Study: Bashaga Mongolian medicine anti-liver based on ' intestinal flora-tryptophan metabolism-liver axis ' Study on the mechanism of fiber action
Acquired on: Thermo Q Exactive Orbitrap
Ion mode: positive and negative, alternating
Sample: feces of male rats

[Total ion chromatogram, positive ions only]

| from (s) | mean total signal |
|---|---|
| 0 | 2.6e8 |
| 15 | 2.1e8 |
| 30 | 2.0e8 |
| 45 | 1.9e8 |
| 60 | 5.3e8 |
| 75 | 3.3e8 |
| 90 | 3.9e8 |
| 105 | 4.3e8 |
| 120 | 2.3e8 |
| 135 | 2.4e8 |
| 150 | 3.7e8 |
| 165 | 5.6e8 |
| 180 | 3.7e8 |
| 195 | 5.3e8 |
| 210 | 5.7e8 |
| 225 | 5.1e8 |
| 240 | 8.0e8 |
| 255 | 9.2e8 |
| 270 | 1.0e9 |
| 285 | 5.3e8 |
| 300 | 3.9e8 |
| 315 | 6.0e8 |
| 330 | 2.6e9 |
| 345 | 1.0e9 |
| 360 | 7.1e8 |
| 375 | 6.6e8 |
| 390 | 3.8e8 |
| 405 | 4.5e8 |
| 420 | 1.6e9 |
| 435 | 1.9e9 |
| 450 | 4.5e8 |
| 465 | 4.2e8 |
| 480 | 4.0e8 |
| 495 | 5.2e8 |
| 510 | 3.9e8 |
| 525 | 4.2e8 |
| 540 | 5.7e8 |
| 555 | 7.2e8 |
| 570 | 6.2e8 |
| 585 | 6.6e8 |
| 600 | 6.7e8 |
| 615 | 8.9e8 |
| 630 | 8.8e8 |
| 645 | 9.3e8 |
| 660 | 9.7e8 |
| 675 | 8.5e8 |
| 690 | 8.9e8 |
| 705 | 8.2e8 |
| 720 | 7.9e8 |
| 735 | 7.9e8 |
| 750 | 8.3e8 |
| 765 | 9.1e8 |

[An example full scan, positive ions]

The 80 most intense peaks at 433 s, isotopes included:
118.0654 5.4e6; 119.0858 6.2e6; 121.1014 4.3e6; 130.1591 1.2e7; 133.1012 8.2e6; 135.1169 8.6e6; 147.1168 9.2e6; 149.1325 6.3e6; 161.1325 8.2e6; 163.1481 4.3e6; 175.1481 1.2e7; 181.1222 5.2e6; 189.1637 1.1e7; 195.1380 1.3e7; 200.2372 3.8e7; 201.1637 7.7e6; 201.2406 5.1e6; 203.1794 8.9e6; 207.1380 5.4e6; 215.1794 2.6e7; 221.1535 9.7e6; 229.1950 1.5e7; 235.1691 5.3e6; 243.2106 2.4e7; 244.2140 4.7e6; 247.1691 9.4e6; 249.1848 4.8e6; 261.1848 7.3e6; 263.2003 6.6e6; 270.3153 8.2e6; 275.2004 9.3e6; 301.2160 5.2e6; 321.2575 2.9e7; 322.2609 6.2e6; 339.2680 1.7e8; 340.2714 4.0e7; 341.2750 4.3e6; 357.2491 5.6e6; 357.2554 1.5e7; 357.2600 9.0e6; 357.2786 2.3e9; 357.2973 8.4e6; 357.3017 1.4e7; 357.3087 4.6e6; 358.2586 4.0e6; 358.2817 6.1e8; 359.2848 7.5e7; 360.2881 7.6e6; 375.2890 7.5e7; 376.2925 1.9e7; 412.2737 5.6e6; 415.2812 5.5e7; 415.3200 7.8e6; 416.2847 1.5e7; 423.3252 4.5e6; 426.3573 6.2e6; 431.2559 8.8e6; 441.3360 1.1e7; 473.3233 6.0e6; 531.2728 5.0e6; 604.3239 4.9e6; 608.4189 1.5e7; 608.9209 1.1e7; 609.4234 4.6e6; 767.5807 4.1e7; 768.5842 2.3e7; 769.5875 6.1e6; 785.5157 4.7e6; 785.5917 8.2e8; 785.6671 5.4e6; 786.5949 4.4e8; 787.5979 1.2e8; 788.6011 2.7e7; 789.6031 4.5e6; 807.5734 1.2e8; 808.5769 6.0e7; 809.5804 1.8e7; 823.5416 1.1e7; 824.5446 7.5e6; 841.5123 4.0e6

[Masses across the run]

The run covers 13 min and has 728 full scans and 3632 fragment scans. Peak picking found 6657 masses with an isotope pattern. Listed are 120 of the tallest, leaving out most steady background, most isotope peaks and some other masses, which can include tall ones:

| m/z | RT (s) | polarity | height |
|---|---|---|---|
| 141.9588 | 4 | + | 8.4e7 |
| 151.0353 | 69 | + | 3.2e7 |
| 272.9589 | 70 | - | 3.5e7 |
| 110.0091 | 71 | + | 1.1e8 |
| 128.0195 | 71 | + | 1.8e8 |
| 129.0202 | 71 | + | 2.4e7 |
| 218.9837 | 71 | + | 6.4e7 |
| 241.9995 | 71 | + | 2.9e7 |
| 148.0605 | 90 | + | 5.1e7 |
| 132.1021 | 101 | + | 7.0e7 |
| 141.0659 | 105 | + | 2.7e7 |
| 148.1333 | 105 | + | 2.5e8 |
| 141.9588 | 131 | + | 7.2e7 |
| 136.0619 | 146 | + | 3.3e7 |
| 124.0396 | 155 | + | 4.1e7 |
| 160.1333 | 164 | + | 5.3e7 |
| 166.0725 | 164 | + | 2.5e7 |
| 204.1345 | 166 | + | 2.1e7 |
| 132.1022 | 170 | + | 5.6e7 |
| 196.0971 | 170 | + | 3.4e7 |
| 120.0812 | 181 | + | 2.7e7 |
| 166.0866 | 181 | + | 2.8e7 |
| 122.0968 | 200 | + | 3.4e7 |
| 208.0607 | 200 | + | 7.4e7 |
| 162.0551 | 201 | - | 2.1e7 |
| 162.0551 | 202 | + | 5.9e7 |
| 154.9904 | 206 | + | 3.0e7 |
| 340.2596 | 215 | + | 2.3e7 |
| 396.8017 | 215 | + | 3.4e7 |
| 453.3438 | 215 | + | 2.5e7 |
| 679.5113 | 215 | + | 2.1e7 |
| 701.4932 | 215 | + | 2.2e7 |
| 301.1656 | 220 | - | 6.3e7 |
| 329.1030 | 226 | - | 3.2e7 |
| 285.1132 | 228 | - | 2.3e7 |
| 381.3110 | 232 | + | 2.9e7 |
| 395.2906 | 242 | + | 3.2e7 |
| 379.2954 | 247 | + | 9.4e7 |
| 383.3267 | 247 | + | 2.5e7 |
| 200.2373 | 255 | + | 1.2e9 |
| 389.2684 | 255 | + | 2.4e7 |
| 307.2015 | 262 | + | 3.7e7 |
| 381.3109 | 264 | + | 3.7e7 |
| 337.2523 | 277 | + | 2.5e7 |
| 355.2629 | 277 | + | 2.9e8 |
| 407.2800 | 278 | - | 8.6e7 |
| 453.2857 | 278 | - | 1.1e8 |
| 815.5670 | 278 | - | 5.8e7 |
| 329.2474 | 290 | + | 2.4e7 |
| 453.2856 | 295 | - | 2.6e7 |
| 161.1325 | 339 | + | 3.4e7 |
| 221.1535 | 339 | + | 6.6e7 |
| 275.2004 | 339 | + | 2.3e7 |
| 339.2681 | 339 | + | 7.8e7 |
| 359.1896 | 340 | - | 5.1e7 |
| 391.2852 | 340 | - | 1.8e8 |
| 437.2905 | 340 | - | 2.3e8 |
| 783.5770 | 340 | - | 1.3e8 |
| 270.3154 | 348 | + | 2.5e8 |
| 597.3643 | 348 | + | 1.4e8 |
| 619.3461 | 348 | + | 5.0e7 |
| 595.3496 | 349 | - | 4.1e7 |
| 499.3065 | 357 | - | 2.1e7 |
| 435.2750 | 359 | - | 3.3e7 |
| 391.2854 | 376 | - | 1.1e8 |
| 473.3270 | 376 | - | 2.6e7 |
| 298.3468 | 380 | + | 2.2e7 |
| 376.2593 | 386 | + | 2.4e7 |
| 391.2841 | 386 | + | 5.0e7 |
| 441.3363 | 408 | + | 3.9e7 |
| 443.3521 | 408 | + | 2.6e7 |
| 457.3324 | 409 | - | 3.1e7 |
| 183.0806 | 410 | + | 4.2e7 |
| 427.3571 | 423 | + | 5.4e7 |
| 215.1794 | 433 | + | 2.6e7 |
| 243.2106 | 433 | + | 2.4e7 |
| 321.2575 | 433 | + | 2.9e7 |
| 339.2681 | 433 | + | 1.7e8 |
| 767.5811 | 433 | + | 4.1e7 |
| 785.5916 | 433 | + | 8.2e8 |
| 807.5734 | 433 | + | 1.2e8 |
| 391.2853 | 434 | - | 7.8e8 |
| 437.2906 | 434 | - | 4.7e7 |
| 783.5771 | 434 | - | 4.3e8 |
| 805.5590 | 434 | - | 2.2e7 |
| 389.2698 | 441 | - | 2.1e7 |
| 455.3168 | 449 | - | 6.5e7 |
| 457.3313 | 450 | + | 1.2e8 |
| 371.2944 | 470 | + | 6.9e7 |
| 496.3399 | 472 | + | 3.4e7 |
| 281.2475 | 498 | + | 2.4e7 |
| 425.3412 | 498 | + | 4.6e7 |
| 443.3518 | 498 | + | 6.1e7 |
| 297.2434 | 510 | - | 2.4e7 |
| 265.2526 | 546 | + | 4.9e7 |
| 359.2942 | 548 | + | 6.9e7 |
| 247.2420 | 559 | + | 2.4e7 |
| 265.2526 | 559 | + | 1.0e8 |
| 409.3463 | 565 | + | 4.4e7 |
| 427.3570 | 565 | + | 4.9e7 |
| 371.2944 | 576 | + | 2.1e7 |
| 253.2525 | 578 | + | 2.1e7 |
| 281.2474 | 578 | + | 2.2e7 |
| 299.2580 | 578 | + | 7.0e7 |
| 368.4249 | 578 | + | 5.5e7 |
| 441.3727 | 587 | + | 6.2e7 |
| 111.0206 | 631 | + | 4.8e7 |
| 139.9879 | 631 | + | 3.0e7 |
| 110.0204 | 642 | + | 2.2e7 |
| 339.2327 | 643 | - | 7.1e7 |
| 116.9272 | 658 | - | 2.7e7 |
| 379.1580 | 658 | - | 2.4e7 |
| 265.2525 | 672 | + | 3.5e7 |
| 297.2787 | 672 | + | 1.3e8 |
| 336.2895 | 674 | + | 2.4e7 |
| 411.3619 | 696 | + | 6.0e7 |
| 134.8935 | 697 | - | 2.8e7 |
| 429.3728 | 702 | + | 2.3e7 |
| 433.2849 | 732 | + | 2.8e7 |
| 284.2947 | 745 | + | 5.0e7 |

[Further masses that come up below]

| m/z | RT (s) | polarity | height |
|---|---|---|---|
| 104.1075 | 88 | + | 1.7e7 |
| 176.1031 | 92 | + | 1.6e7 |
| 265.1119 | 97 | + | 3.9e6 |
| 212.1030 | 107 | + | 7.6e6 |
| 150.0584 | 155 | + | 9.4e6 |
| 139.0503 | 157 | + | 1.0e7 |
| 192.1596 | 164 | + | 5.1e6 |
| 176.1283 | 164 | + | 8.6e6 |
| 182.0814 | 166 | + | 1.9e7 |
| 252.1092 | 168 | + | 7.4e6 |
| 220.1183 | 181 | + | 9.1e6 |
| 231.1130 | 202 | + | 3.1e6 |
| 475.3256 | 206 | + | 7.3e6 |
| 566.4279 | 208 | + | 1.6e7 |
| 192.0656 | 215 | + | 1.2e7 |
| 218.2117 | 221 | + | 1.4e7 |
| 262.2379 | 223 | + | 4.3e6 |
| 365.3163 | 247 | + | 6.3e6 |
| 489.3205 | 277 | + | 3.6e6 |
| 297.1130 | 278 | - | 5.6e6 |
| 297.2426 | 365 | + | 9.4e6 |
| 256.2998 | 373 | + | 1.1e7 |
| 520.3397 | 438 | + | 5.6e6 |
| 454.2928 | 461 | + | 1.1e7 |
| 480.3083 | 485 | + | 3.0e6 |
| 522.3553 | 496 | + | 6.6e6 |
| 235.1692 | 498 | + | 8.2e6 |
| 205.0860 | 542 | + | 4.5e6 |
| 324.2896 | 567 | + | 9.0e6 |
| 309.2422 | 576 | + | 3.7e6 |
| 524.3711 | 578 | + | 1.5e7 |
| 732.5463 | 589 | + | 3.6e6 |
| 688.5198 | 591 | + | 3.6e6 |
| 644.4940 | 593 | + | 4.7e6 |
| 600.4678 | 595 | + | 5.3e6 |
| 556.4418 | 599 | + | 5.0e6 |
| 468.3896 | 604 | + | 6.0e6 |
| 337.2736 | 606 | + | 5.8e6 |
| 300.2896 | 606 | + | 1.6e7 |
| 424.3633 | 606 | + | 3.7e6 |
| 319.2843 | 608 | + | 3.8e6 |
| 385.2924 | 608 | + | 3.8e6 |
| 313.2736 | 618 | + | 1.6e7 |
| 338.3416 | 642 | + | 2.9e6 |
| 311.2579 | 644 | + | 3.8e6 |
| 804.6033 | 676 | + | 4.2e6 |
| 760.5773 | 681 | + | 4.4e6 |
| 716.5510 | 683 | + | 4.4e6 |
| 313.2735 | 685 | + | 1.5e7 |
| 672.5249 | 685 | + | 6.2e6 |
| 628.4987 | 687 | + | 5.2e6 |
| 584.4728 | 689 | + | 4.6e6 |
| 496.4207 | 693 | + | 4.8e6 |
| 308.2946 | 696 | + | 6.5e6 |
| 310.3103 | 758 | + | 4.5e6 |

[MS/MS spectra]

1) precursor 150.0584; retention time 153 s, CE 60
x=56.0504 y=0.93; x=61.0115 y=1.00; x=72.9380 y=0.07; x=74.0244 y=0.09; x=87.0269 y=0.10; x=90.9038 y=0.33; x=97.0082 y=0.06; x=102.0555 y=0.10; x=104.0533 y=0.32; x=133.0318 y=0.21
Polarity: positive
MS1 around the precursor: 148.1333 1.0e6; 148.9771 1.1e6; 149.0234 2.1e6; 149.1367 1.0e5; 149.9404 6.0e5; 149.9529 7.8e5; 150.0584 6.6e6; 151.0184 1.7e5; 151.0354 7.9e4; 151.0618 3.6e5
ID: Likely Methionine, CSCCC(N)C(=O)O (C5H11NO2S, [M+H]+). Class: Carboxylic acids and derivatives.
Assigned peaks:
  56.0504: C3H6N+ (C2H6O2S lost)
  61.0115: C2H5S+ (C3H7NO2 lost)
  74.0244: C2H4NO2+ (C3H8S lost)
  87.0269: C4H7S+ (CH5NO2 lost)
  102.0555: C4H8NO2+ (CH4S lost)
  104.0533: C4H10NS+ (CH2O2 lost)
  133.0318: C5H9O2S+ (NH3 lost)
Ranked candidates for C5H11NO2S [M+H]+:
  90% Methionine, CSCCC(N)C(=O)O
  10% none of these

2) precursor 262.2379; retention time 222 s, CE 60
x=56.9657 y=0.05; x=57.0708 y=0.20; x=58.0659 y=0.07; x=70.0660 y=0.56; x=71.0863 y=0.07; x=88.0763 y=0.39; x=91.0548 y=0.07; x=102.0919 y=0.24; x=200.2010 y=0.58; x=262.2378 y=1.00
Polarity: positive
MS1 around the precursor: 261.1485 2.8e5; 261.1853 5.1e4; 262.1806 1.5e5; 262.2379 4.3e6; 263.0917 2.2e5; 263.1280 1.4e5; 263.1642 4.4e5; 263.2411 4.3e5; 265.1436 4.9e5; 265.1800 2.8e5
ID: [M+H]+ of C14H31NO3; best candidate, uncertain: 2-[2-(2-hydroxyethoxy)ethyl-octylamino]ethanol, CCCCCCCCN(CCO)CCOCCO. Class: Organonitrogen compounds.
Assigned peaks:
  57.0708: C4H9+
  58.0659: C3H8N+
  70.0660: C4H8N+
  71.0863: C5H11+ (C9H21NO3 lost)
  88.0763: C4H10NO+ (C10H22O2 lost)
  91.0548: C7H7+
  102.0919: C5H12NO+ (C9H20O2 lost)
  200.2010: C12H26NO+ (C2H6O2 lost)
  262.2378: precursor
Ranked candidates for C14H31NO3 [M+H]+:
  67% 2-[2-(2-hydroxyethoxy)ethyl-octylamino]ethanol, CCCCCCCCN(CCO)CCOCCO
  33% none of these

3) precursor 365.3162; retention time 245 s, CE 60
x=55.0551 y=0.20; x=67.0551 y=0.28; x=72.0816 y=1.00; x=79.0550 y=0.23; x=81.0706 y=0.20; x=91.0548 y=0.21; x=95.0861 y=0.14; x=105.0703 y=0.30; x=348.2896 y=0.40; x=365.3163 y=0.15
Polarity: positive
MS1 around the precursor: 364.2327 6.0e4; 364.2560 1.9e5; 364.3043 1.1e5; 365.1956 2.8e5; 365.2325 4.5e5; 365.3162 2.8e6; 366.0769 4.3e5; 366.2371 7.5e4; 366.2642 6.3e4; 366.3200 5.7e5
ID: Tentatively the lipid FA 18:3;O amide of putrescine (C22H40N2O2, [M+H]+).
Assigned peaks:
  55.0551: C4H7+
  67.0551: C5H7+
  72.0816: C4H10N+
  79.0550: C6H7+
  81.0706: C6H9+
  91.0548: C7H7+
  95.0861: C7H11+
  105.0703: C8H9+
  365.3163: precursor

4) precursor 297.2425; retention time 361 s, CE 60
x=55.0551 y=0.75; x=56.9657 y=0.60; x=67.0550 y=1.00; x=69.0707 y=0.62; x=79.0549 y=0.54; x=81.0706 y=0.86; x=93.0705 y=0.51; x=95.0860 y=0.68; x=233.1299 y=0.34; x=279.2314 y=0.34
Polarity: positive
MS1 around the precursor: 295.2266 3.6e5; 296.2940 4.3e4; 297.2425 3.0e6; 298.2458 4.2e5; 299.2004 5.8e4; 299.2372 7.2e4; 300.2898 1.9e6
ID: Tentatively the lipid FA 18:1;O2 (C18H34O4, [M+H-H2O]+).
Assigned peaks:
  55.0551: C4H7+
  67.0550: C5H7+
  69.0707: C5H9+
  79.0549: C6H7+
  81.0706: C6H9+
  93.0705: C7H9+
  95.0860: C7H11+

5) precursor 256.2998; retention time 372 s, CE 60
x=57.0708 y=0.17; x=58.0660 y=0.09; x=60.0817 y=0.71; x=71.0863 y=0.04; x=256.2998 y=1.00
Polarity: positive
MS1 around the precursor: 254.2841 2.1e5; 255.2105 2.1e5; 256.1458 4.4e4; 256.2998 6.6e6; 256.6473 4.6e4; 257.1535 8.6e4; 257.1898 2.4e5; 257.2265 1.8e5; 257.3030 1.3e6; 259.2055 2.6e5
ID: [M]+ of C17H38N: Trimethyltetradecylammonium, CCCCCCCCCCCCCC[N+](C)(C)C, or an isomer much like it. Class: Organonitrogen compounds.
Assigned peaks:
  57.0708: C4H9+ (C13H29N lost)
  58.0660: C3H8N+ (C14H30 lost)
  60.0817: C3H10N+ (C14H28 lost)
  71.0863: C5H11+ (C12H27N lost)
  256.2998: precursor

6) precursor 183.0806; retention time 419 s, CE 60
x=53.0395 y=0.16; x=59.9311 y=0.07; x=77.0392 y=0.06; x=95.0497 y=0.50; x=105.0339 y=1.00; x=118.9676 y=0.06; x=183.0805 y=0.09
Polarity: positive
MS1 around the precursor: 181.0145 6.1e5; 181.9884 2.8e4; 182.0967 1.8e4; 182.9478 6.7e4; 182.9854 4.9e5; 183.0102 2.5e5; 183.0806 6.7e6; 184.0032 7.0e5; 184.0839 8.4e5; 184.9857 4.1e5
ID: Likely Benzophenone, O=C(c1ccccc1)c1ccccc1 (C13H10O, [M+H]+). Class: Benzene and substituted derivatives.
Assigned peaks:
  53.0395: C4H5+ (C9H6O lost)
  77.0392: C6H5+ phenyl
  95.0497: C6H7O+ (C7H4 lost)
  105.0339: C7H5O+ benzoyl
  183.0805: precursor
Ranked candidates for C13H10O [M+H]+:
  89% Benzophenone, O=C(c1ccccc1)c1ccccc1
  11% none of these

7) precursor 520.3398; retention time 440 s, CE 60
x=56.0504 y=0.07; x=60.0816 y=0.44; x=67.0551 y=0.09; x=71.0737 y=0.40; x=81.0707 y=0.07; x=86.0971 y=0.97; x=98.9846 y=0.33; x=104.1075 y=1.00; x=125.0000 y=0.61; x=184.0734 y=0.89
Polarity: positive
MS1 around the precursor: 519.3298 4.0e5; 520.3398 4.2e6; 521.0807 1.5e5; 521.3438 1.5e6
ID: Lipid: LPC 18:2 (C26H50NO7P, [M+H]+). Double-bond position and branching are not determined.
Assigned peaks:
  56.0504: C3H6N+
  60.0816: C3H10N+
  67.0551: C5H7+
  81.0707: C6H9+
  86.0971: C5H12N+
  98.9846: H4O4P+
  104.1075: C5H14NO+
  125.0000: C2H6O4P+
  184.0734: C5H15NO4P+

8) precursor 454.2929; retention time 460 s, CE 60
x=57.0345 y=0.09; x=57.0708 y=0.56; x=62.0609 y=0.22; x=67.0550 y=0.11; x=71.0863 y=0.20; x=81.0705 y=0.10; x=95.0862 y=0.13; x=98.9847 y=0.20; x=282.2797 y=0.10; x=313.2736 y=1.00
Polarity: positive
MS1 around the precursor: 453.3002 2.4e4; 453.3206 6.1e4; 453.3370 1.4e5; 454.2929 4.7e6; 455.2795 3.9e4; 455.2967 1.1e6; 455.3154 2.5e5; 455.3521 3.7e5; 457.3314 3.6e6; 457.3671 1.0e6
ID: Level 3: LPE 16:0 | C21H44NO7P | [M+H]+. The spectrum gives chain length, not branching or attachment site.
Assigned peaks:
  57.0345: C3H5O+
  57.0708: C4H9+
  62.0609: C2H8NO+
  67.0550: C5H7+
  71.0863: C5H11+
  81.0705: C6H9+
  95.0862: C7H11+
  98.9847: H4O4P+
  282.2797: C18H36NO+ (C3H9O6P lost)

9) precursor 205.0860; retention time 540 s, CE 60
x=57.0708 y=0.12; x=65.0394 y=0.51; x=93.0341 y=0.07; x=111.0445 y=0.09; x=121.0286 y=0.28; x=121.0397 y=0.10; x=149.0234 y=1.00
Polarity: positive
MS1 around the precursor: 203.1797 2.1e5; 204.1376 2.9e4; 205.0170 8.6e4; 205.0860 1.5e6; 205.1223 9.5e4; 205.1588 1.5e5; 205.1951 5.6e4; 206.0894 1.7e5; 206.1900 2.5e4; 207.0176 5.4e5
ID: [M+H-H2O]+ of C12H14O4: Monobutyl phthalate, CCCCOC(=O)c1ccccc1C(=O)O, or an isomer much like it. Class: Benzene and substituted derivatives.
Assigned peaks:
  57.0708: C4H9+ (C8H4O3 lost)
  65.0394: C5H5+ (C7H8O3 lost)
  93.0341: C6H5O+ (C6H8O2 lost)
  111.0445: C6H7O2+ (C6H6O lost)
  121.0286: C7H5O2+ (C5H8O lost)
  149.0234: C8H5O3+ (C4H8 lost)
Ranked candidates for C12H14O4 [M+H-H2O]+:
  47% Monobutyl phthalate, CCCCOC(=O)c1ccccc1C(=O)O
  53% none of these

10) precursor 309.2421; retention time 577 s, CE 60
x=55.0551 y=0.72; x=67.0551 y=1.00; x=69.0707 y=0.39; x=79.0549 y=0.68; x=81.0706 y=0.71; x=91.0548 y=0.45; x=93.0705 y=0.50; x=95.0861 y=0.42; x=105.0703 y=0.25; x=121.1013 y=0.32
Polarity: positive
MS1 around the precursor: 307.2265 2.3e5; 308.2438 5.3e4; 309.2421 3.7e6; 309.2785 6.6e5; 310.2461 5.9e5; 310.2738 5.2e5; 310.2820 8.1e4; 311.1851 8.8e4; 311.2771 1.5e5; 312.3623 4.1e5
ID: Tentatively the lipid MG 16:2 (C19H34O4, [M+H-H2O]+).
Assigned peaks:
  55.0551: C4H7+
  67.0551: C5H7+
  69.0707: C5H9+
  79.0549: C6H7+
  81.0706: C6H9+
  91.0548: C7H7+
  93.0705: C7H9+
  95.0861: C7H11+
  105.0703: C8H9+
  121.1013: C9H13+ (C10H20O3 lost)

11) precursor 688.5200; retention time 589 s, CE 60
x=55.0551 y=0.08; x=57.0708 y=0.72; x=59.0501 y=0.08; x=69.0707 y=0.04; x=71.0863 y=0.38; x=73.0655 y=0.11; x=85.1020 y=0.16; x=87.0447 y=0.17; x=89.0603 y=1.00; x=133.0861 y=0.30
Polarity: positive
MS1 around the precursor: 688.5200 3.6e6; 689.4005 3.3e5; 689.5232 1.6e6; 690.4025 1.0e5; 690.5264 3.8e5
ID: [M+NH4]+ of C34H70O12; a weak lead is CCCCCCCCCCCCOCCOCCOCCOCCOCCOCCOCCOCCOCCOCCOCCO or something close to it. Class: Organooxygen compounds.
Assigned peaks:
  55.0551: C4H7+
  57.0708: C4H9+
  59.0501: C3H7O+
  69.0707: C5H9+
  71.0863: C5H11+
  73.0655: C4H9O+
  85.1020: C6H13+
  87.0447: C4H7O2+
  89.0603: C4H9O2+
  133.0861: C6H13O3+

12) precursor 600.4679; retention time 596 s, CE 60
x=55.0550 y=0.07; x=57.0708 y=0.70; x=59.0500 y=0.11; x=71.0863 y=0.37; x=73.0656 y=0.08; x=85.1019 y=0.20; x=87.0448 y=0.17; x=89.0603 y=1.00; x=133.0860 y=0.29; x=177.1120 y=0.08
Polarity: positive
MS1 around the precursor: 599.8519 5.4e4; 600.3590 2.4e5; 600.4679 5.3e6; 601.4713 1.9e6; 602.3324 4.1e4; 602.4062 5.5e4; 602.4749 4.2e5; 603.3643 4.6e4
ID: [M+NH4]+ of C30H62O10: Polidocanol, CCCCCCCCCCCCOCCOCCOCCOCCOCCOCCOCCOCCOCCO, or an isomer much like it. Class: Organooxygen compounds.
Assigned peaks:
  55.0550: C4H7+
  57.0708: C4H9+
  59.0500: C3H7O+
  71.0863: C5H11+
  73.0656: C4H9O+
  85.1019: C6H13+
  87.0448: C4H7O2+
  89.0603: C4H9O2+
  133.0860: C6H13O3+
  177.1120: C8H17O4+

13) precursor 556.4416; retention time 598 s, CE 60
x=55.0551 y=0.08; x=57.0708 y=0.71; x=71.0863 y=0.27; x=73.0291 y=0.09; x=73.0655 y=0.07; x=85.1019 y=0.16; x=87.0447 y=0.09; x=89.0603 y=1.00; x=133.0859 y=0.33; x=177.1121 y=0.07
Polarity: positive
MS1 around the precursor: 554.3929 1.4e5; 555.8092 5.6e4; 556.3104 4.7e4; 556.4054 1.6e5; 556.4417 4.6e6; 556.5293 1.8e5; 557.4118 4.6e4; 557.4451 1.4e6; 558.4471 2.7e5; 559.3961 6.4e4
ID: [M+NH4]+ of C28H58O9; probably Octaethylene glycol monododecyl ether, CCCCCCCCCCCCOCCOCCOCCOCCOCCOCCOCCOCCO or a near isomer. Class: Organooxygen compounds.
Assigned peaks:
  55.0551: C4H7+
  57.0708: C4H9+
  71.0863: C5H11+
  73.0291: C3H5O2+
  73.0655: C4H9O+
  85.1019: C6H13+
  87.0447: C4H7O2+
  89.0603: C4H9O2+
  133.0859: C6H13O3+
  177.1121: C8H17O4+

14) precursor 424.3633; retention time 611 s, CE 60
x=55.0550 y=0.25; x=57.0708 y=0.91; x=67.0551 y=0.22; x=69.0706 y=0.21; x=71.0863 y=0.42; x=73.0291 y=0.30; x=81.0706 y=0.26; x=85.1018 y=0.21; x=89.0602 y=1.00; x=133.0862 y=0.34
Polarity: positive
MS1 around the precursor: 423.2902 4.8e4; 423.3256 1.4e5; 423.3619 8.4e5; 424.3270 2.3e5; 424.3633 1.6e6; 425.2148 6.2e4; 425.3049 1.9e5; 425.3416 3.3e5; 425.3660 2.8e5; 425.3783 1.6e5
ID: [M+NH4]+ of C22H46O6; a weak lead is Laureth-5, CCCCCCCCCCCCOCCOCCOCCOCCOCCO or something close to it. Class: Organooxygen compounds.
Assigned peaks:
  55.0550: C4H7+
  57.0708: C4H9+
  67.0551: C5H7+
  69.0706: C5H9+
  71.0863: C5H11+
  73.0291: C3H5O2+
  81.0706: C6H9+
  85.1018: C6H13+

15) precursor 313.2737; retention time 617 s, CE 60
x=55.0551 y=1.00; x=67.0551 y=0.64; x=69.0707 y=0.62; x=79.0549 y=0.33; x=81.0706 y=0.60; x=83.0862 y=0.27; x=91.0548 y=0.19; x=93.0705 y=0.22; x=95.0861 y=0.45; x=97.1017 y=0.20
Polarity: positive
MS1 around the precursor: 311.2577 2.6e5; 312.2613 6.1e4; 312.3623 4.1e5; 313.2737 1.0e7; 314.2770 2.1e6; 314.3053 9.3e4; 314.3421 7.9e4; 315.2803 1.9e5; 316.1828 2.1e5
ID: Tentatively the lipid FA 18:1;O methyl ester (C19H36O3, [M+H]+).
Assigned peaks:
  55.0551: C4H7+
  67.0551: C5H7+
  69.0707: C5H9+
  79.0549: C6H7+
  81.0706: C6H9+
  83.0862: C6H11+
  91.0548: C7H7+
  93.0705: C7H9+
  95.0861: C7H11+
  97.1017: C7H13+

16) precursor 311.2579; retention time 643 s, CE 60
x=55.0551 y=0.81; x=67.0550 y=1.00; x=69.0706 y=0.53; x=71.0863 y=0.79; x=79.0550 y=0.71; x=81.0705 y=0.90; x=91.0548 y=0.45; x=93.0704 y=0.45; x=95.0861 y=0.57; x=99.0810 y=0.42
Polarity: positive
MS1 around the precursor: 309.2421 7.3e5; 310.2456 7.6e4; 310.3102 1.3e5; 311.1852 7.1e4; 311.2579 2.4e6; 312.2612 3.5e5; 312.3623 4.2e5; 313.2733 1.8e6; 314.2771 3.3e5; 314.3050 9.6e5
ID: Tentatively the lipid FA 18:2;O methyl ester (C19H34O3, [M+H]+).
Assigned peaks:
  55.0551: C4H7+
  67.0550: C5H7+
  69.0706: C5H9+
  71.0863: C5H11+
  79.0550: C6H7+
  81.0705: C6H9+
  91.0548: C7H7+
  93.0704: C7H9+
  95.0861: C7H11+
  99.0810: C6H11O+

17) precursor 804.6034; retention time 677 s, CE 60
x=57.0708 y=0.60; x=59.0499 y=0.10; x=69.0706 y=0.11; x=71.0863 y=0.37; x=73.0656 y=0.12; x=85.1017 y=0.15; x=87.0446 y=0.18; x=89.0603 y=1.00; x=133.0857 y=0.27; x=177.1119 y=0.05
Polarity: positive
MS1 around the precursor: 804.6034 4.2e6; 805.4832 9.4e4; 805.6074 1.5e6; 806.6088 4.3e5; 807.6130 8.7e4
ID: [M+NH4]+ of C40H82O14; a weak lead is CCCCCCCCCCCCCCOCCOCCOCCOCCOCCOCCOCCOCCOCCOCCOCCOCCOCCO or something close to it. Class: Organooxygen compounds.
Assigned peaks:
  57.0708: C4H9+
  59.0499: C3H7O+
  69.0706: C5H9+
  71.0863: C5H11+
  73.0656: C4H9O+
  85.1017: C6H13+
  87.0446: C4H7O2+
  89.0603: C4H9O2+
  133.0857: C6H13O3+

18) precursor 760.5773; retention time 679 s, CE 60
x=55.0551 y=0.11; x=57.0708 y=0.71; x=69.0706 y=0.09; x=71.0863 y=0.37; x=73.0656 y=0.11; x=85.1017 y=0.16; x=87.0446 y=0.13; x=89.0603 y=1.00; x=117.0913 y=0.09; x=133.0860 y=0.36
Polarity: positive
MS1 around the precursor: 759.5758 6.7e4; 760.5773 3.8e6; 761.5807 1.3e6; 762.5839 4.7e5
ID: [M+NH4]+ of C38H78O13; a weak lead is CCCCCCCCCCCCCCOCCOCCOCCOCCOCCOCCOCCOCCOCCOCCOCCOCCO or something close to it. Class: Organooxygen compounds.
Assigned peaks:
  55.0551: C4H7+
  57.0708: C4H9+
  69.0706: C5H9+
  71.0863: C5H11+
  73.0656: C4H9O+
  85.1017: C6H13+
  87.0446: C4H7O2+
  89.0603: C4H9O2+
  117.0913: C6H13O2+
  133.0860: C6H13O3+

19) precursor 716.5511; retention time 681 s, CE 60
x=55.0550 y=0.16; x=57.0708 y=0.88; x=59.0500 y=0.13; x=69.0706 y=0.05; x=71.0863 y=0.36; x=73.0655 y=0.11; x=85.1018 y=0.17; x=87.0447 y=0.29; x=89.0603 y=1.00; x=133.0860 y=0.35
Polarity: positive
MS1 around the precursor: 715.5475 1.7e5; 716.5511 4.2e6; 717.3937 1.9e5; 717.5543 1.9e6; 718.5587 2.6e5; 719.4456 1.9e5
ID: [M+NH4]+ of C36H74O12; a weak lead is CCCCCCCCCCCCCCOCCOCCOCCOCCOCCOCCOCCOCCOCCOCCOCCO or something close to it. Class: Organooxygen compounds.
Assigned peaks:
  55.0550: C4H7+
  57.0708: C4H9+
  59.0500: C3H7O+
  69.0706: C5H9+
  71.0863: C5H11+
  73.0655: C4H9O+
  85.1018: C6H13+
  87.0447: C4H7O2+
  89.0603: C4H9O2+
  133.0860: C6H13O3+

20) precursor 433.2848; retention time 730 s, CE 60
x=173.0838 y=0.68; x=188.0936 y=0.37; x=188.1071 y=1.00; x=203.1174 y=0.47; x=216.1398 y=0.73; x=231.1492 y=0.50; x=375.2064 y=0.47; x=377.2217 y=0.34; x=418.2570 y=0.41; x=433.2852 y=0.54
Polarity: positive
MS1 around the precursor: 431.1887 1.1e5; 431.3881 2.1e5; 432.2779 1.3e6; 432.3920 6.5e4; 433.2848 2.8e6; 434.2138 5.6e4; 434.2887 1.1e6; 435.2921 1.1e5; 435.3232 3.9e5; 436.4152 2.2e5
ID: Likely CCOc1ccc2c(c1)C(C)=CC(C)(C)N2c1cc(OCC)cc2c1NC(C)(C)C=C2C (C28H36N2O2, [M+H]+).
Assigned peaks:
  173.0838: C11H11NO+•
  188.1071: C12H14NO+
  216.1398: C14H18NO+
  433.2852: precursor
Ranked candidates for C28H36N2O2 [M+H]+:
  73% CCOc1ccc2c(c1)C(C)=CC(C)(C)N2c1cc(OCC)cc2c1NC(C)(C)C=C2C
  27% none of these

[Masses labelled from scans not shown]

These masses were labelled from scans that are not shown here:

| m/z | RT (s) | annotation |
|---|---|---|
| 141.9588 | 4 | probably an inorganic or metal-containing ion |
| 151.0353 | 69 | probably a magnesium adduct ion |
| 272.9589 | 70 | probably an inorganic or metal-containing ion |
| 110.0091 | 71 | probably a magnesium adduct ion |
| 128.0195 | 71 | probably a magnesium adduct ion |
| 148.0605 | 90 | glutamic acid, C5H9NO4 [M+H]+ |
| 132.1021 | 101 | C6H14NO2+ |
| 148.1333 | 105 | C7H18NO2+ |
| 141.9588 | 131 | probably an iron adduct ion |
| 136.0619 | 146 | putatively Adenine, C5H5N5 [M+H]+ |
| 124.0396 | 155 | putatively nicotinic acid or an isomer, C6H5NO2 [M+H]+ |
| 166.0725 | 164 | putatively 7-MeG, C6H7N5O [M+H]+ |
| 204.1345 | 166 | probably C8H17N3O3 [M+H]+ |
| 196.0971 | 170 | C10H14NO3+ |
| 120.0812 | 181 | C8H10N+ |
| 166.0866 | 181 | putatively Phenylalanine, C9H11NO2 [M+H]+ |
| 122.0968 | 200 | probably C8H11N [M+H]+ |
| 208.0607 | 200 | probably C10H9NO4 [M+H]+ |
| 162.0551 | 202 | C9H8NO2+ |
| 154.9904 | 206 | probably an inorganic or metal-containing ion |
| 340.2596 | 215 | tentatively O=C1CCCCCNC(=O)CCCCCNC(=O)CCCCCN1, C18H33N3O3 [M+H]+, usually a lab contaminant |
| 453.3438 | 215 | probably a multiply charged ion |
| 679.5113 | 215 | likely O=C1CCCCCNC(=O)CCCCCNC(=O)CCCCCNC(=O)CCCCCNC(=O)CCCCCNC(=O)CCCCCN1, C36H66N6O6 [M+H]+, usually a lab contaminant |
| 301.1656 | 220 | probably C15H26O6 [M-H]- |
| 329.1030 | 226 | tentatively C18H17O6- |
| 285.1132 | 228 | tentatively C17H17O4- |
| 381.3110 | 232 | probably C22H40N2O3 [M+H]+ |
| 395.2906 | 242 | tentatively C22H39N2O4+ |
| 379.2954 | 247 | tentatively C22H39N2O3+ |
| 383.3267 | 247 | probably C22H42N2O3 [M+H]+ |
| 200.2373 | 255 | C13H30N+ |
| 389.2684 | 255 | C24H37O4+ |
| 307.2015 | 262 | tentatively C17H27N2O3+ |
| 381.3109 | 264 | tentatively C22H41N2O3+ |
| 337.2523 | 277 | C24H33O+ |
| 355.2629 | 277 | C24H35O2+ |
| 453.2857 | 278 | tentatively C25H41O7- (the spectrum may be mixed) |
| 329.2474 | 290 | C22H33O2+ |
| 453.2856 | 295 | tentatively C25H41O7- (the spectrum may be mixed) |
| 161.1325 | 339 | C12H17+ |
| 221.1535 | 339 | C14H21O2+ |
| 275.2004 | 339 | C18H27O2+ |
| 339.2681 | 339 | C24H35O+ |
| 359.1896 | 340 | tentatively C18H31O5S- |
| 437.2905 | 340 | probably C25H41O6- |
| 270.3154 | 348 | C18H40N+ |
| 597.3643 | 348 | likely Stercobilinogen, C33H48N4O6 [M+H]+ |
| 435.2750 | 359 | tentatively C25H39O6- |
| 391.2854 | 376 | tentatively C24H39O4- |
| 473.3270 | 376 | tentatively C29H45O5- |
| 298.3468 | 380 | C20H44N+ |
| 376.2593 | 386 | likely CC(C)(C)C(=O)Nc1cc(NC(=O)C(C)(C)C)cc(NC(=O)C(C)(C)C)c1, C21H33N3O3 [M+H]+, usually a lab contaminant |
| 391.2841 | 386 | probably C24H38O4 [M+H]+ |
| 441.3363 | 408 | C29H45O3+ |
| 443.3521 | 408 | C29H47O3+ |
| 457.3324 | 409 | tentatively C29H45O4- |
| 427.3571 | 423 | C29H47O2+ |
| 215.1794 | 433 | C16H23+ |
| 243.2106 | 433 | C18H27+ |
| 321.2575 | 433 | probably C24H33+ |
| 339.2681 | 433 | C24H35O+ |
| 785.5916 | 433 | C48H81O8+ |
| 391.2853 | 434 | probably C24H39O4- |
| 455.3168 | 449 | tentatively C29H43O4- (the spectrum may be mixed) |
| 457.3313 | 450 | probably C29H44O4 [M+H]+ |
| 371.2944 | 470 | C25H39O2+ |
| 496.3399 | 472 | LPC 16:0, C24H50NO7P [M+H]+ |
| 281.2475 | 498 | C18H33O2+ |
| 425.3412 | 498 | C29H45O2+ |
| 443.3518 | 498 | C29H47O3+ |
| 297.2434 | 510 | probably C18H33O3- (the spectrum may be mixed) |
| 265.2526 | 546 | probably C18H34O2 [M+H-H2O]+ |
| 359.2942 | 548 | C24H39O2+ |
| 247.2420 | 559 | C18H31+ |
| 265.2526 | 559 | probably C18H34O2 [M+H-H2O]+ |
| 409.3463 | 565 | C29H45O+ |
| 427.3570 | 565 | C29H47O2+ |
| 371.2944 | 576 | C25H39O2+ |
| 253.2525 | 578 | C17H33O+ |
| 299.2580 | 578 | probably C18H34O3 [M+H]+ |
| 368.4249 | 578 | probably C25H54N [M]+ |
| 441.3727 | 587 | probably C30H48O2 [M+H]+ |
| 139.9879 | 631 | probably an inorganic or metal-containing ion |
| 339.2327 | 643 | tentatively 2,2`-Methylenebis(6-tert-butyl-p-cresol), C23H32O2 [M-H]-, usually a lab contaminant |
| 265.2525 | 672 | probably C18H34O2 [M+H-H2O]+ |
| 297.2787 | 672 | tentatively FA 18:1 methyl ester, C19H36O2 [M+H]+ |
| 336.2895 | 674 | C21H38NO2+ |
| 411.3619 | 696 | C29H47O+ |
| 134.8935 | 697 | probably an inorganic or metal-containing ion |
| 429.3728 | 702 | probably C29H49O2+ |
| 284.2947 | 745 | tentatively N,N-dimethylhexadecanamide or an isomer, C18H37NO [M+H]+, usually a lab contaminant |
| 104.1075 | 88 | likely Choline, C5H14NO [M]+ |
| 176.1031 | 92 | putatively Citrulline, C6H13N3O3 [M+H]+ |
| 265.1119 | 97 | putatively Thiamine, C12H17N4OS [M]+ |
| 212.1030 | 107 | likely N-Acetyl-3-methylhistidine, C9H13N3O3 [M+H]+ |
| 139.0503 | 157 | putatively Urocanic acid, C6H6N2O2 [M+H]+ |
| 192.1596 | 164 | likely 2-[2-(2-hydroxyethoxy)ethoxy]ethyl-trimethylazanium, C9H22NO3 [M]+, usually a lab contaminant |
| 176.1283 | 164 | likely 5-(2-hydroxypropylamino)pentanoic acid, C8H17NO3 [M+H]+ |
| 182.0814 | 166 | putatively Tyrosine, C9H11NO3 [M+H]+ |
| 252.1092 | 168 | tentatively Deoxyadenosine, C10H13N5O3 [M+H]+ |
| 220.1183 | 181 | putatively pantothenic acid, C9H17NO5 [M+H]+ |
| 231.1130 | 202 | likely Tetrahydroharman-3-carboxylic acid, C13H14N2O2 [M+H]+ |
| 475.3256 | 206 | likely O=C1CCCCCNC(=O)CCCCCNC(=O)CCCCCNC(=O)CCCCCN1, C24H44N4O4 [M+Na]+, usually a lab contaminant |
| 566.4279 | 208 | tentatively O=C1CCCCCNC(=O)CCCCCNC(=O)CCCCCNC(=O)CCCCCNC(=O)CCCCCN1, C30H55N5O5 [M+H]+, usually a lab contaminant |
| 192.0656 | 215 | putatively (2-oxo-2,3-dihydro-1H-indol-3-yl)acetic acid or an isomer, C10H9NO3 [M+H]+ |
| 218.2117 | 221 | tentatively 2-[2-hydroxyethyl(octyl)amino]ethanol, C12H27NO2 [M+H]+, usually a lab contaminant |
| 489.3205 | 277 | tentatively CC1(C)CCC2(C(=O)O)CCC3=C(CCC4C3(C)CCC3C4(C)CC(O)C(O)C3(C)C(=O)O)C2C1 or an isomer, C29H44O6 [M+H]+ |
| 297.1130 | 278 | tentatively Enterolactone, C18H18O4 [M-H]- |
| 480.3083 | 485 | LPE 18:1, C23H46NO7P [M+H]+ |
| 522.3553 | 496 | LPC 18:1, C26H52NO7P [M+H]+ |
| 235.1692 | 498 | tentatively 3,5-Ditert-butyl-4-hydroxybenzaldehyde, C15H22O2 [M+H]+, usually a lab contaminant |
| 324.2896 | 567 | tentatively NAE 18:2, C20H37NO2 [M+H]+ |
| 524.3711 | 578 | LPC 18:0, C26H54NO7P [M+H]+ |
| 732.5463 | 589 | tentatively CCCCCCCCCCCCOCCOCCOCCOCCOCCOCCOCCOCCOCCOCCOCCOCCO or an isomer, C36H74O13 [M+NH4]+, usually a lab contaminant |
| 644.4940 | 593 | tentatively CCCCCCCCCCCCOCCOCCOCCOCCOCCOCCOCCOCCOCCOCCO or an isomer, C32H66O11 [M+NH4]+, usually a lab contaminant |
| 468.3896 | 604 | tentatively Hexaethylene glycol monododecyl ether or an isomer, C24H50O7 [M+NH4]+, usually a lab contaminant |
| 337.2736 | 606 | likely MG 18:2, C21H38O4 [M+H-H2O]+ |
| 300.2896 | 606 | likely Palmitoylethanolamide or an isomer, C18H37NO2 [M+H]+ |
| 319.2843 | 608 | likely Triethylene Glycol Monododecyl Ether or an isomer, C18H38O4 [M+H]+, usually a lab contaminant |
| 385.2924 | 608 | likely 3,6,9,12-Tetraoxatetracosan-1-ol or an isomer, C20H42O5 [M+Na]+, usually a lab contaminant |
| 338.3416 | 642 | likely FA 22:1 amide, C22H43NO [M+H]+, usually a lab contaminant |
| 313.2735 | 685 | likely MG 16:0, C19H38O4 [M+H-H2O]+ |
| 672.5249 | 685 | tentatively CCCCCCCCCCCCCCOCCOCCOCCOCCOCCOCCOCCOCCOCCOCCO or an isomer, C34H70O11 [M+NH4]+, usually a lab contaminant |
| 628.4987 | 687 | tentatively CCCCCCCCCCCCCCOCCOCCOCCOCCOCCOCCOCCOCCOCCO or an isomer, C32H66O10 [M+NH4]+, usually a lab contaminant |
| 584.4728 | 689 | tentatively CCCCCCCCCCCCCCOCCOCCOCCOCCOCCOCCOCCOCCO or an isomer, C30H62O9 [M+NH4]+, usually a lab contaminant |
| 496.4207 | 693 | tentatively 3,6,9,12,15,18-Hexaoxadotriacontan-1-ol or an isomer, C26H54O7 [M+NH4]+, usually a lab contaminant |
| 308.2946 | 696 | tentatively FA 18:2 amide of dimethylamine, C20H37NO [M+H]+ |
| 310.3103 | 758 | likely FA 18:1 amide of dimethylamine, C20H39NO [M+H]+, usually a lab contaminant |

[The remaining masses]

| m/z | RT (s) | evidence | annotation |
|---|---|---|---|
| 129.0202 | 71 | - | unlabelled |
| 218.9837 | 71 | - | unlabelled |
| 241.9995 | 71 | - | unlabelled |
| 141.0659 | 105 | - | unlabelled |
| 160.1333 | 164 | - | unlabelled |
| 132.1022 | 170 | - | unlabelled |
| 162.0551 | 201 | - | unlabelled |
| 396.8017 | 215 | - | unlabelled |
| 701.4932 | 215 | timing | probably [M+Na]+ of the molecule that gives 679.5113 (C36H66N6O6), usually a lab contaminant |
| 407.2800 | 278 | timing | probably [M-H]- of the molecule that gives 453.2857 (tentatively C24H40O5) |
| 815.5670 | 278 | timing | probably [2M-H]- of the molecule that gives 453.2857 (tentatively C24H40O5) |
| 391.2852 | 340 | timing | probably [M-H]- of the molecule that gives 437.2905 (C24H40O4) |
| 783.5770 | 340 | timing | probably [2M-H]- of the molecule that gives 437.2905 (C24H40O4) |
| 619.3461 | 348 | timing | probably [M+Na]+ of the molecule that gives 597.3643 (likely Stercobilinogen) |
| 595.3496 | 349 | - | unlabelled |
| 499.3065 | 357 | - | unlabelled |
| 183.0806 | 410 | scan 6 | likely Benzophenone, C13H10O [M+H]+, usually a lab contaminant |
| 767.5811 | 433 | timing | probably [M+H-H2O]+ of the molecule that gives 785.5916 (C48H80O8) |
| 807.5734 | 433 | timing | probably [M+Na]+ of the molecule that gives 785.5916 (C48H80O8) |
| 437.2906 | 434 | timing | probably [M+HCOO]- of the molecule that gives 391.2853 (C24H40O4) |
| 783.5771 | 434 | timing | probably [2M-H]- of the molecule that gives 391.2853 (C24H40O4) |
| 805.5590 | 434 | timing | probably [2M+Na-2H]- of the molecule that gives 391.2853 (C24H40O4) |
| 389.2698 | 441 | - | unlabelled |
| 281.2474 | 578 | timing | probably [M+H-H2O]+ of the molecule that gives 299.2580 (C18H34O3) |
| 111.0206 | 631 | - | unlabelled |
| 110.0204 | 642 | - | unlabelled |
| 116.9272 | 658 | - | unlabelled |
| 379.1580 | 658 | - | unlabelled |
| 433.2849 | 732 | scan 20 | likely CCOc1ccc2c(c1)C(C)=CC(C)(C)N2c1cc(OCC)cc2c1NC(C)(C)C=C2C, C28H36N2O2 [M+H]+, usually a lab contaminant |
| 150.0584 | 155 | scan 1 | likely Methionine, C5H11NO2S [M+H]+ |
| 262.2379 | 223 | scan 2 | tentatively 2-[2-(2-hydroxyethoxy)ethyl-octylamino]ethanol, C14H31NO3 [M+H]+, usually a lab contaminant |
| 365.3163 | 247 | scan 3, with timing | tentatively FA 18:3;O amide of putrescine, C22H40N2O2 [M+H]+, though it may just be [M+H-H2O]+ of the molecule that gives 383.3267 (C22H42N2O3) |
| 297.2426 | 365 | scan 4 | tentatively FA 18:1;O2, C18H34O4 [M+H-H2O]+ |
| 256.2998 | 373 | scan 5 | Trimethyltetradecylammonium or an isomer, C17H38N [M]+, usually a lab contaminant |
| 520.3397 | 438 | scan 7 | LPC 18:2, C26H50NO7P [M+H]+ |
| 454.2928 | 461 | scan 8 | LPE 16:0, C21H44NO7P [M+H]+ |
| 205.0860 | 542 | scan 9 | Monobutyl phthalate or an isomer, C12H14O4 [M+H-H2O]+, usually a lab contaminant |
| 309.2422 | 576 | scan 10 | tentatively MG 16:2, C19H34O4 [M+H-H2O]+ |
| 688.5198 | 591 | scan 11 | tentatively CCCCCCCCCCCCOCCOCCOCCOCCOCCOCCOCCOCCOCCOCCOCCO or an isomer, C34H70O12 [M+NH4]+, usually a lab contaminant |
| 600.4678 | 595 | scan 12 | Polidocanol or an isomer, C30H62O10 [M+NH4]+, usually a lab contaminant |
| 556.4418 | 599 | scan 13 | likely Octaethylene glycol monododecyl ether or an isomer, C28H58O9 [M+NH4]+, usually a lab contaminant |
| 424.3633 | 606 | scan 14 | tentatively Laureth-5 or an isomer, C22H46O6 [M+NH4]+, usually a lab contaminant |
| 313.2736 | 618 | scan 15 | tentatively FA 18:1;O methyl ester, C19H36O3 [M+H]+ |
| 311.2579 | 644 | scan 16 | tentatively FA 18:2;O methyl ester, C19H34O3 [M+H]+ |
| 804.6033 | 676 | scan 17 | tentatively CCCCCCCCCCCCCCOCCOCCOCCOCCOCCOCCOCCOCCOCCOCCOCCOCCOCCO or an isomer, C40H82O14 [M+NH4]+, usually a lab contaminant |
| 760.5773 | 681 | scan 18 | tentatively CCCCCCCCCCCCCCOCCOCCOCCOCCOCCOCCOCCOCCOCCOCCOCCOCCO or an isomer, C38H78O13 [M+NH4]+, usually a lab contaminant |
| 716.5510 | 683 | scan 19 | tentatively CCCCCCCCCCCCCCOCCOCCOCCOCCOCCOCCOCCOCCOCCOCCOCCO or an isomer, C36H74O12 [M+NH4]+, usually a lab contaminant |

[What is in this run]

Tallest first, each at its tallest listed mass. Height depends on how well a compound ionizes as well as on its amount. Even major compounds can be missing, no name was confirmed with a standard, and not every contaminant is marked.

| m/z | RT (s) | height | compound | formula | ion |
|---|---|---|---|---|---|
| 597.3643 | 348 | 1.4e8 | likely Stercobilinogen | C33H48N4O6 | [M+H]+ |
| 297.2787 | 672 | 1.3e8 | tentatively FA 18:1 methyl ester | C19H36O2 | [M+H]+ |
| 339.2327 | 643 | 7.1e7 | tentatively 2,2`-Methylenebis(6-tert-butyl-p-cresol), usually a lab contaminant | C23H32O2 | [M-H]- |
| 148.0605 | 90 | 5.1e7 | glutamic acid | C5H9NO4 | [M+H]+ |
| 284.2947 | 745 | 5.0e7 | tentatively N,N-dimethylhexadecanamide or an isomer, usually a lab contaminant | C18H37NO | [M+H]+ |
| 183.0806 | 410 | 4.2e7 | likely Benzophenone, usually a lab contaminant | C13H10O | [M+H]+ |
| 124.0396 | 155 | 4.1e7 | putatively nicotinic acid or an isomer | C6H5NO2 | [M+H]+ |
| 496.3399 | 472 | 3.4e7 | LPC 16:0 | C24H50NO7P | [M+H]+ |
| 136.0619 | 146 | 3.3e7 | putatively Adenine | C5H5N5 | [M+H]+ |
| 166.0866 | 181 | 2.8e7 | putatively Phenylalanine | C9H11NO2 | [M+H]+ |
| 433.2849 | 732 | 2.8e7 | likely CCOc1ccc2c(c1)C(C)=CC(C)(C)N2c1cc(OCC)cc2c1NC(C)(C)C=C2C, usually a lab contaminant | C28H36N2O2 | [M+H]+ |
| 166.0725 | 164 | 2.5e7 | putatively 7-MeG | C6H7N5O | [M+H]+ |
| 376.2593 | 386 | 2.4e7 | likely CC(C)(C)C(=O)Nc1cc(NC(=O)C(C)(C)C)cc(NC(=O)C(C)(C)C)c1, usually a lab contaminant | C21H33N3O3 | [M+H]+ |
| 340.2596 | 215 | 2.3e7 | tentatively O=C1CCCCCNC(=O)CCCCCNC(=O)CCCCCN1, usually a lab contaminant | C18H33N3O3 | [M+H]+ |
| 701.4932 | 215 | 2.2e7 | likely O=C1CCCCCNC(=O)CCCCCNC(=O)CCCCCNC(=O)CCCCCNC(=O)CCCCCNC(=O)CCCCCN1, usually a lab contaminant | C36H66N6O6 | probably [M+Na]+ |
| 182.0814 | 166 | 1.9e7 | putatively Tyrosine | C9H11NO3 | [M+H]+ |
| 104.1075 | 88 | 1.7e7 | likely Choline | C5H14NO | [M]+ |
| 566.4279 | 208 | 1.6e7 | tentatively O=C1CCCCCNC(=O)CCCCCNC(=O)CCCCCNC(=O)CCCCCNC(=O)CCCCCN1, usually a lab contaminant | C30H55N5O5 | [M+H]+ |
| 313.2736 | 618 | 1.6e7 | tentatively FA 18:1;O methyl ester | C19H36O3 | [M+H]+ |
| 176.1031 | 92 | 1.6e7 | putatively Citrulline | C6H13N3O3 | [M+H]+ |
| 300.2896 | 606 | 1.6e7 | likely Palmitoylethanolamide or an isomer | C18H37NO2 | [M+H]+ |
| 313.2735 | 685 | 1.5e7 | likely MG 16:0 | C19H38O4 | [M+H-H2O]+ |
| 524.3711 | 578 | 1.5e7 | LPC 18:0 | C26H54NO7P | [M+H]+ |
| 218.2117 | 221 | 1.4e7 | tentatively 2-[2-hydroxyethyl(octyl)amino]ethanol, usually a lab contaminant | C12H27NO2 | [M+H]+ |
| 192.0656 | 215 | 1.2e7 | putatively (2-oxo-2,3-dihydro-1H-indol-3-yl)acetic acid or an isomer | C10H9NO3 | [M+H]+ |
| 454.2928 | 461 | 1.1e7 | LPE 16:0 | C21H44NO7P | [M+H]+ |
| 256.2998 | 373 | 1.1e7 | Trimethyltetradecylammonium or an isomer, usually a lab contaminant | C17H38N | [M]+ |
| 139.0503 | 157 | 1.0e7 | putatively Urocanic acid | C6H6N2O2 | [M+H]+ |
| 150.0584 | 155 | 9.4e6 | likely Methionine | C5H11NO2S | [M+H]+ |
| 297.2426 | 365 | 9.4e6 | tentatively FA 18:1;O2 | C18H34O4 | [M+H-H2O]+ |
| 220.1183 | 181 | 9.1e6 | putatively pantothenic acid | C9H17NO5 | [M+H]+ |
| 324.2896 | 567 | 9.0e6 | tentatively NAE 18:2 | C20H37NO2 | [M+H]+ |
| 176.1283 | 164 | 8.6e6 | likely 5-(2-hydroxypropylamino)pentanoic acid | C8H17NO3 | [M+H]+ |
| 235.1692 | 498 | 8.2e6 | tentatively 3,5-Ditert-butyl-4-hydroxybenzaldehyde, usually a lab contaminant | C15H22O2 | [M+H]+ |
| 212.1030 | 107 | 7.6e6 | likely N-Acetyl-3-methylhistidine | C9H13N3O3 | [M+H]+ |
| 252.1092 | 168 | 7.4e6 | tentatively Deoxyadenosine | C10H13N5O3 | [M+H]+ |
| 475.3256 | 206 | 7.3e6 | likely O=C1CCCCCNC(=O)CCCCCNC(=O)CCCCCNC(=O)CCCCCN1, usually a lab contaminant | C24H44N4O4 | [M+Na]+ |
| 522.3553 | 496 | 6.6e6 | LPC 18:1 | C26H52NO7P | [M+H]+ |
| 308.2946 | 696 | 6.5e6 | tentatively FA 18:2 amide of dimethylamine | C20H37NO | [M+H]+ |
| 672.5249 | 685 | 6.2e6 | tentatively CCCCCCCCCCCCCCOCCOCCOCCOCCOCCOCCOCCOCCOCCOCCO or an isomer, usually a lab contaminant | C34H70O11 | [M+NH4]+ |
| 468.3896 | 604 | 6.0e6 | tentatively Hexaethylene glycol monododecyl ether or an isomer, usually a lab contaminant | C24H50O7 | [M+NH4]+ |
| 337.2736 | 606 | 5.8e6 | likely MG 18:2 | C21H38O4 | [M+H-H2O]+ |
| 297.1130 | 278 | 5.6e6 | tentatively Enterolactone | C18H18O4 | [M-H]- |
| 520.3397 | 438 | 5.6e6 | LPC 18:2 | C26H50NO7P | [M+H]+ |
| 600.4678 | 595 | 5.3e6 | Polidocanol or an isomer, usually a lab contaminant | C30H62O10 | [M+NH4]+ |
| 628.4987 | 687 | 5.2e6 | tentatively CCCCCCCCCCCCCCOCCOCCOCCOCCOCCOCCOCCOCCOCCO or an isomer, usually a lab contaminant | C32H66O10 | [M+NH4]+ |
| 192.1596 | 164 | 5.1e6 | likely 2-[2-(2-hydroxyethoxy)ethoxy]ethyl-trimethylazanium, usually a lab contaminant | C9H22NO3 | [M]+ |
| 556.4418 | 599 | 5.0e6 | likely Octaethylene glycol monododecyl ether or an isomer, usually a lab contaminant | C28H58O9 | [M+NH4]+ |
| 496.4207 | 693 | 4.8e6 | tentatively 3,6,9,12,15,18-Hexaoxadotriacontan-1-ol or an isomer, usually a lab contaminant | C26H54O7 | [M+NH4]+ |
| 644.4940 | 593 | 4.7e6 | tentatively CCCCCCCCCCCCOCCOCCOCCOCCOCCOCCOCCOCCOCCOCCO or an isomer, usually a lab contaminant | C32H66O11 | [M+NH4]+ |
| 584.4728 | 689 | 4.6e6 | tentatively CCCCCCCCCCCCCCOCCOCCOCCOCCOCCOCCOCCOCCO or an isomer, usually a lab contaminant | C30H62O9 | [M+NH4]+ |
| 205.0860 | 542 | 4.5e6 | Monobutyl phthalate or an isomer, usually a lab contaminant | C12H14O4 | [M+H-H2O]+ |
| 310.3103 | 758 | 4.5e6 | likely FA 18:1 amide of dimethylamine, usually a lab contaminant | C20H39NO | [M+H]+ |
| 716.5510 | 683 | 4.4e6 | tentatively CCCCCCCCCCCCCCOCCOCCOCCOCCOCCOCCOCCOCCOCCOCCOCCO or an isomer, usually a lab contaminant | C36H74O12 | [M+NH4]+ |
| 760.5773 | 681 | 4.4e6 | tentatively CCCCCCCCCCCCCCOCCOCCOCCOCCOCCOCCOCCOCCOCCOCCOCCOCCO or an isomer, usually a lab contaminant | C38H78O13 | [M+NH4]+ |
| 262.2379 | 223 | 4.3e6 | tentatively 2-[2-(2-hydroxyethoxy)ethyl-octylamino]ethanol, usually a lab contaminant | C14H31NO3 | [M+H]+ |
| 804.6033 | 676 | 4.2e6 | tentatively CCCCCCCCCCCCCCOCCOCCOCCOCCOCCOCCOCCOCCOCCOCCOCCOCCOCCO or an isomer, usually a lab contaminant | C40H82O14 | [M+NH4]+ |
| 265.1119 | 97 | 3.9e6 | putatively Thiamine | C12H17N4OS | [M]+ |
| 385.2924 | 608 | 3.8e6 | likely 3,6,9,12-Tetraoxatetracosan-1-ol or an isomer, usually a lab contaminant | C20H42O5 | [M+Na]+ |
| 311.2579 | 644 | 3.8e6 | tentatively FA 18:2;O methyl ester | C19H34O3 | [M+H]+ |
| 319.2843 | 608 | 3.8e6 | likely Triethylene Glycol Monododecyl Ether or an isomer, usually a lab contaminant | C18H38O4 | [M+H]+ |
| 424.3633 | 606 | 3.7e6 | tentatively Laureth-5 or an isomer, usually a lab contaminant | C22H46O6 | [M+NH4]+ |
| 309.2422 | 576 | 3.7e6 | tentatively MG 16:2 | C19H34O4 | [M+H-H2O]+ |
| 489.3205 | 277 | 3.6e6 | tentatively CC1(C)CCC2(C(=O)O)CCC3=C(CCC4C3(C)CCC3C4(C)CC(O)C(O)C3(C)C(=O)O)C2C1 or an isomer | C29H44O6 | [M+H]+ |
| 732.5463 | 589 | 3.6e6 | tentatively CCCCCCCCCCCCOCCOCCOCCOCCOCCOCCOCCOCCOCCOCCOCCOCCO or an isomer, usually a lab contaminant | C36H74O13 | [M+NH4]+ |
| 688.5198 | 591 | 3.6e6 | tentatively CCCCCCCCCCCCOCCOCCOCCOCCOCCOCCOCCOCCOCCOCCOCCO or an isomer, usually a lab contaminant | C34H70O12 | [M+NH4]+ |
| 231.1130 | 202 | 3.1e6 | likely Tetrahydroharman-3-carboxylic acid | C13H14N2O2 | [M+H]+ |
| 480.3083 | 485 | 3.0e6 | LPE 18:1 | C23H46NO7P | [M+H]+ |
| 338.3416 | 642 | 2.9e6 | likely FA 22:1 amide, usually a lab contaminant | C22H43NO | [M+H]+ |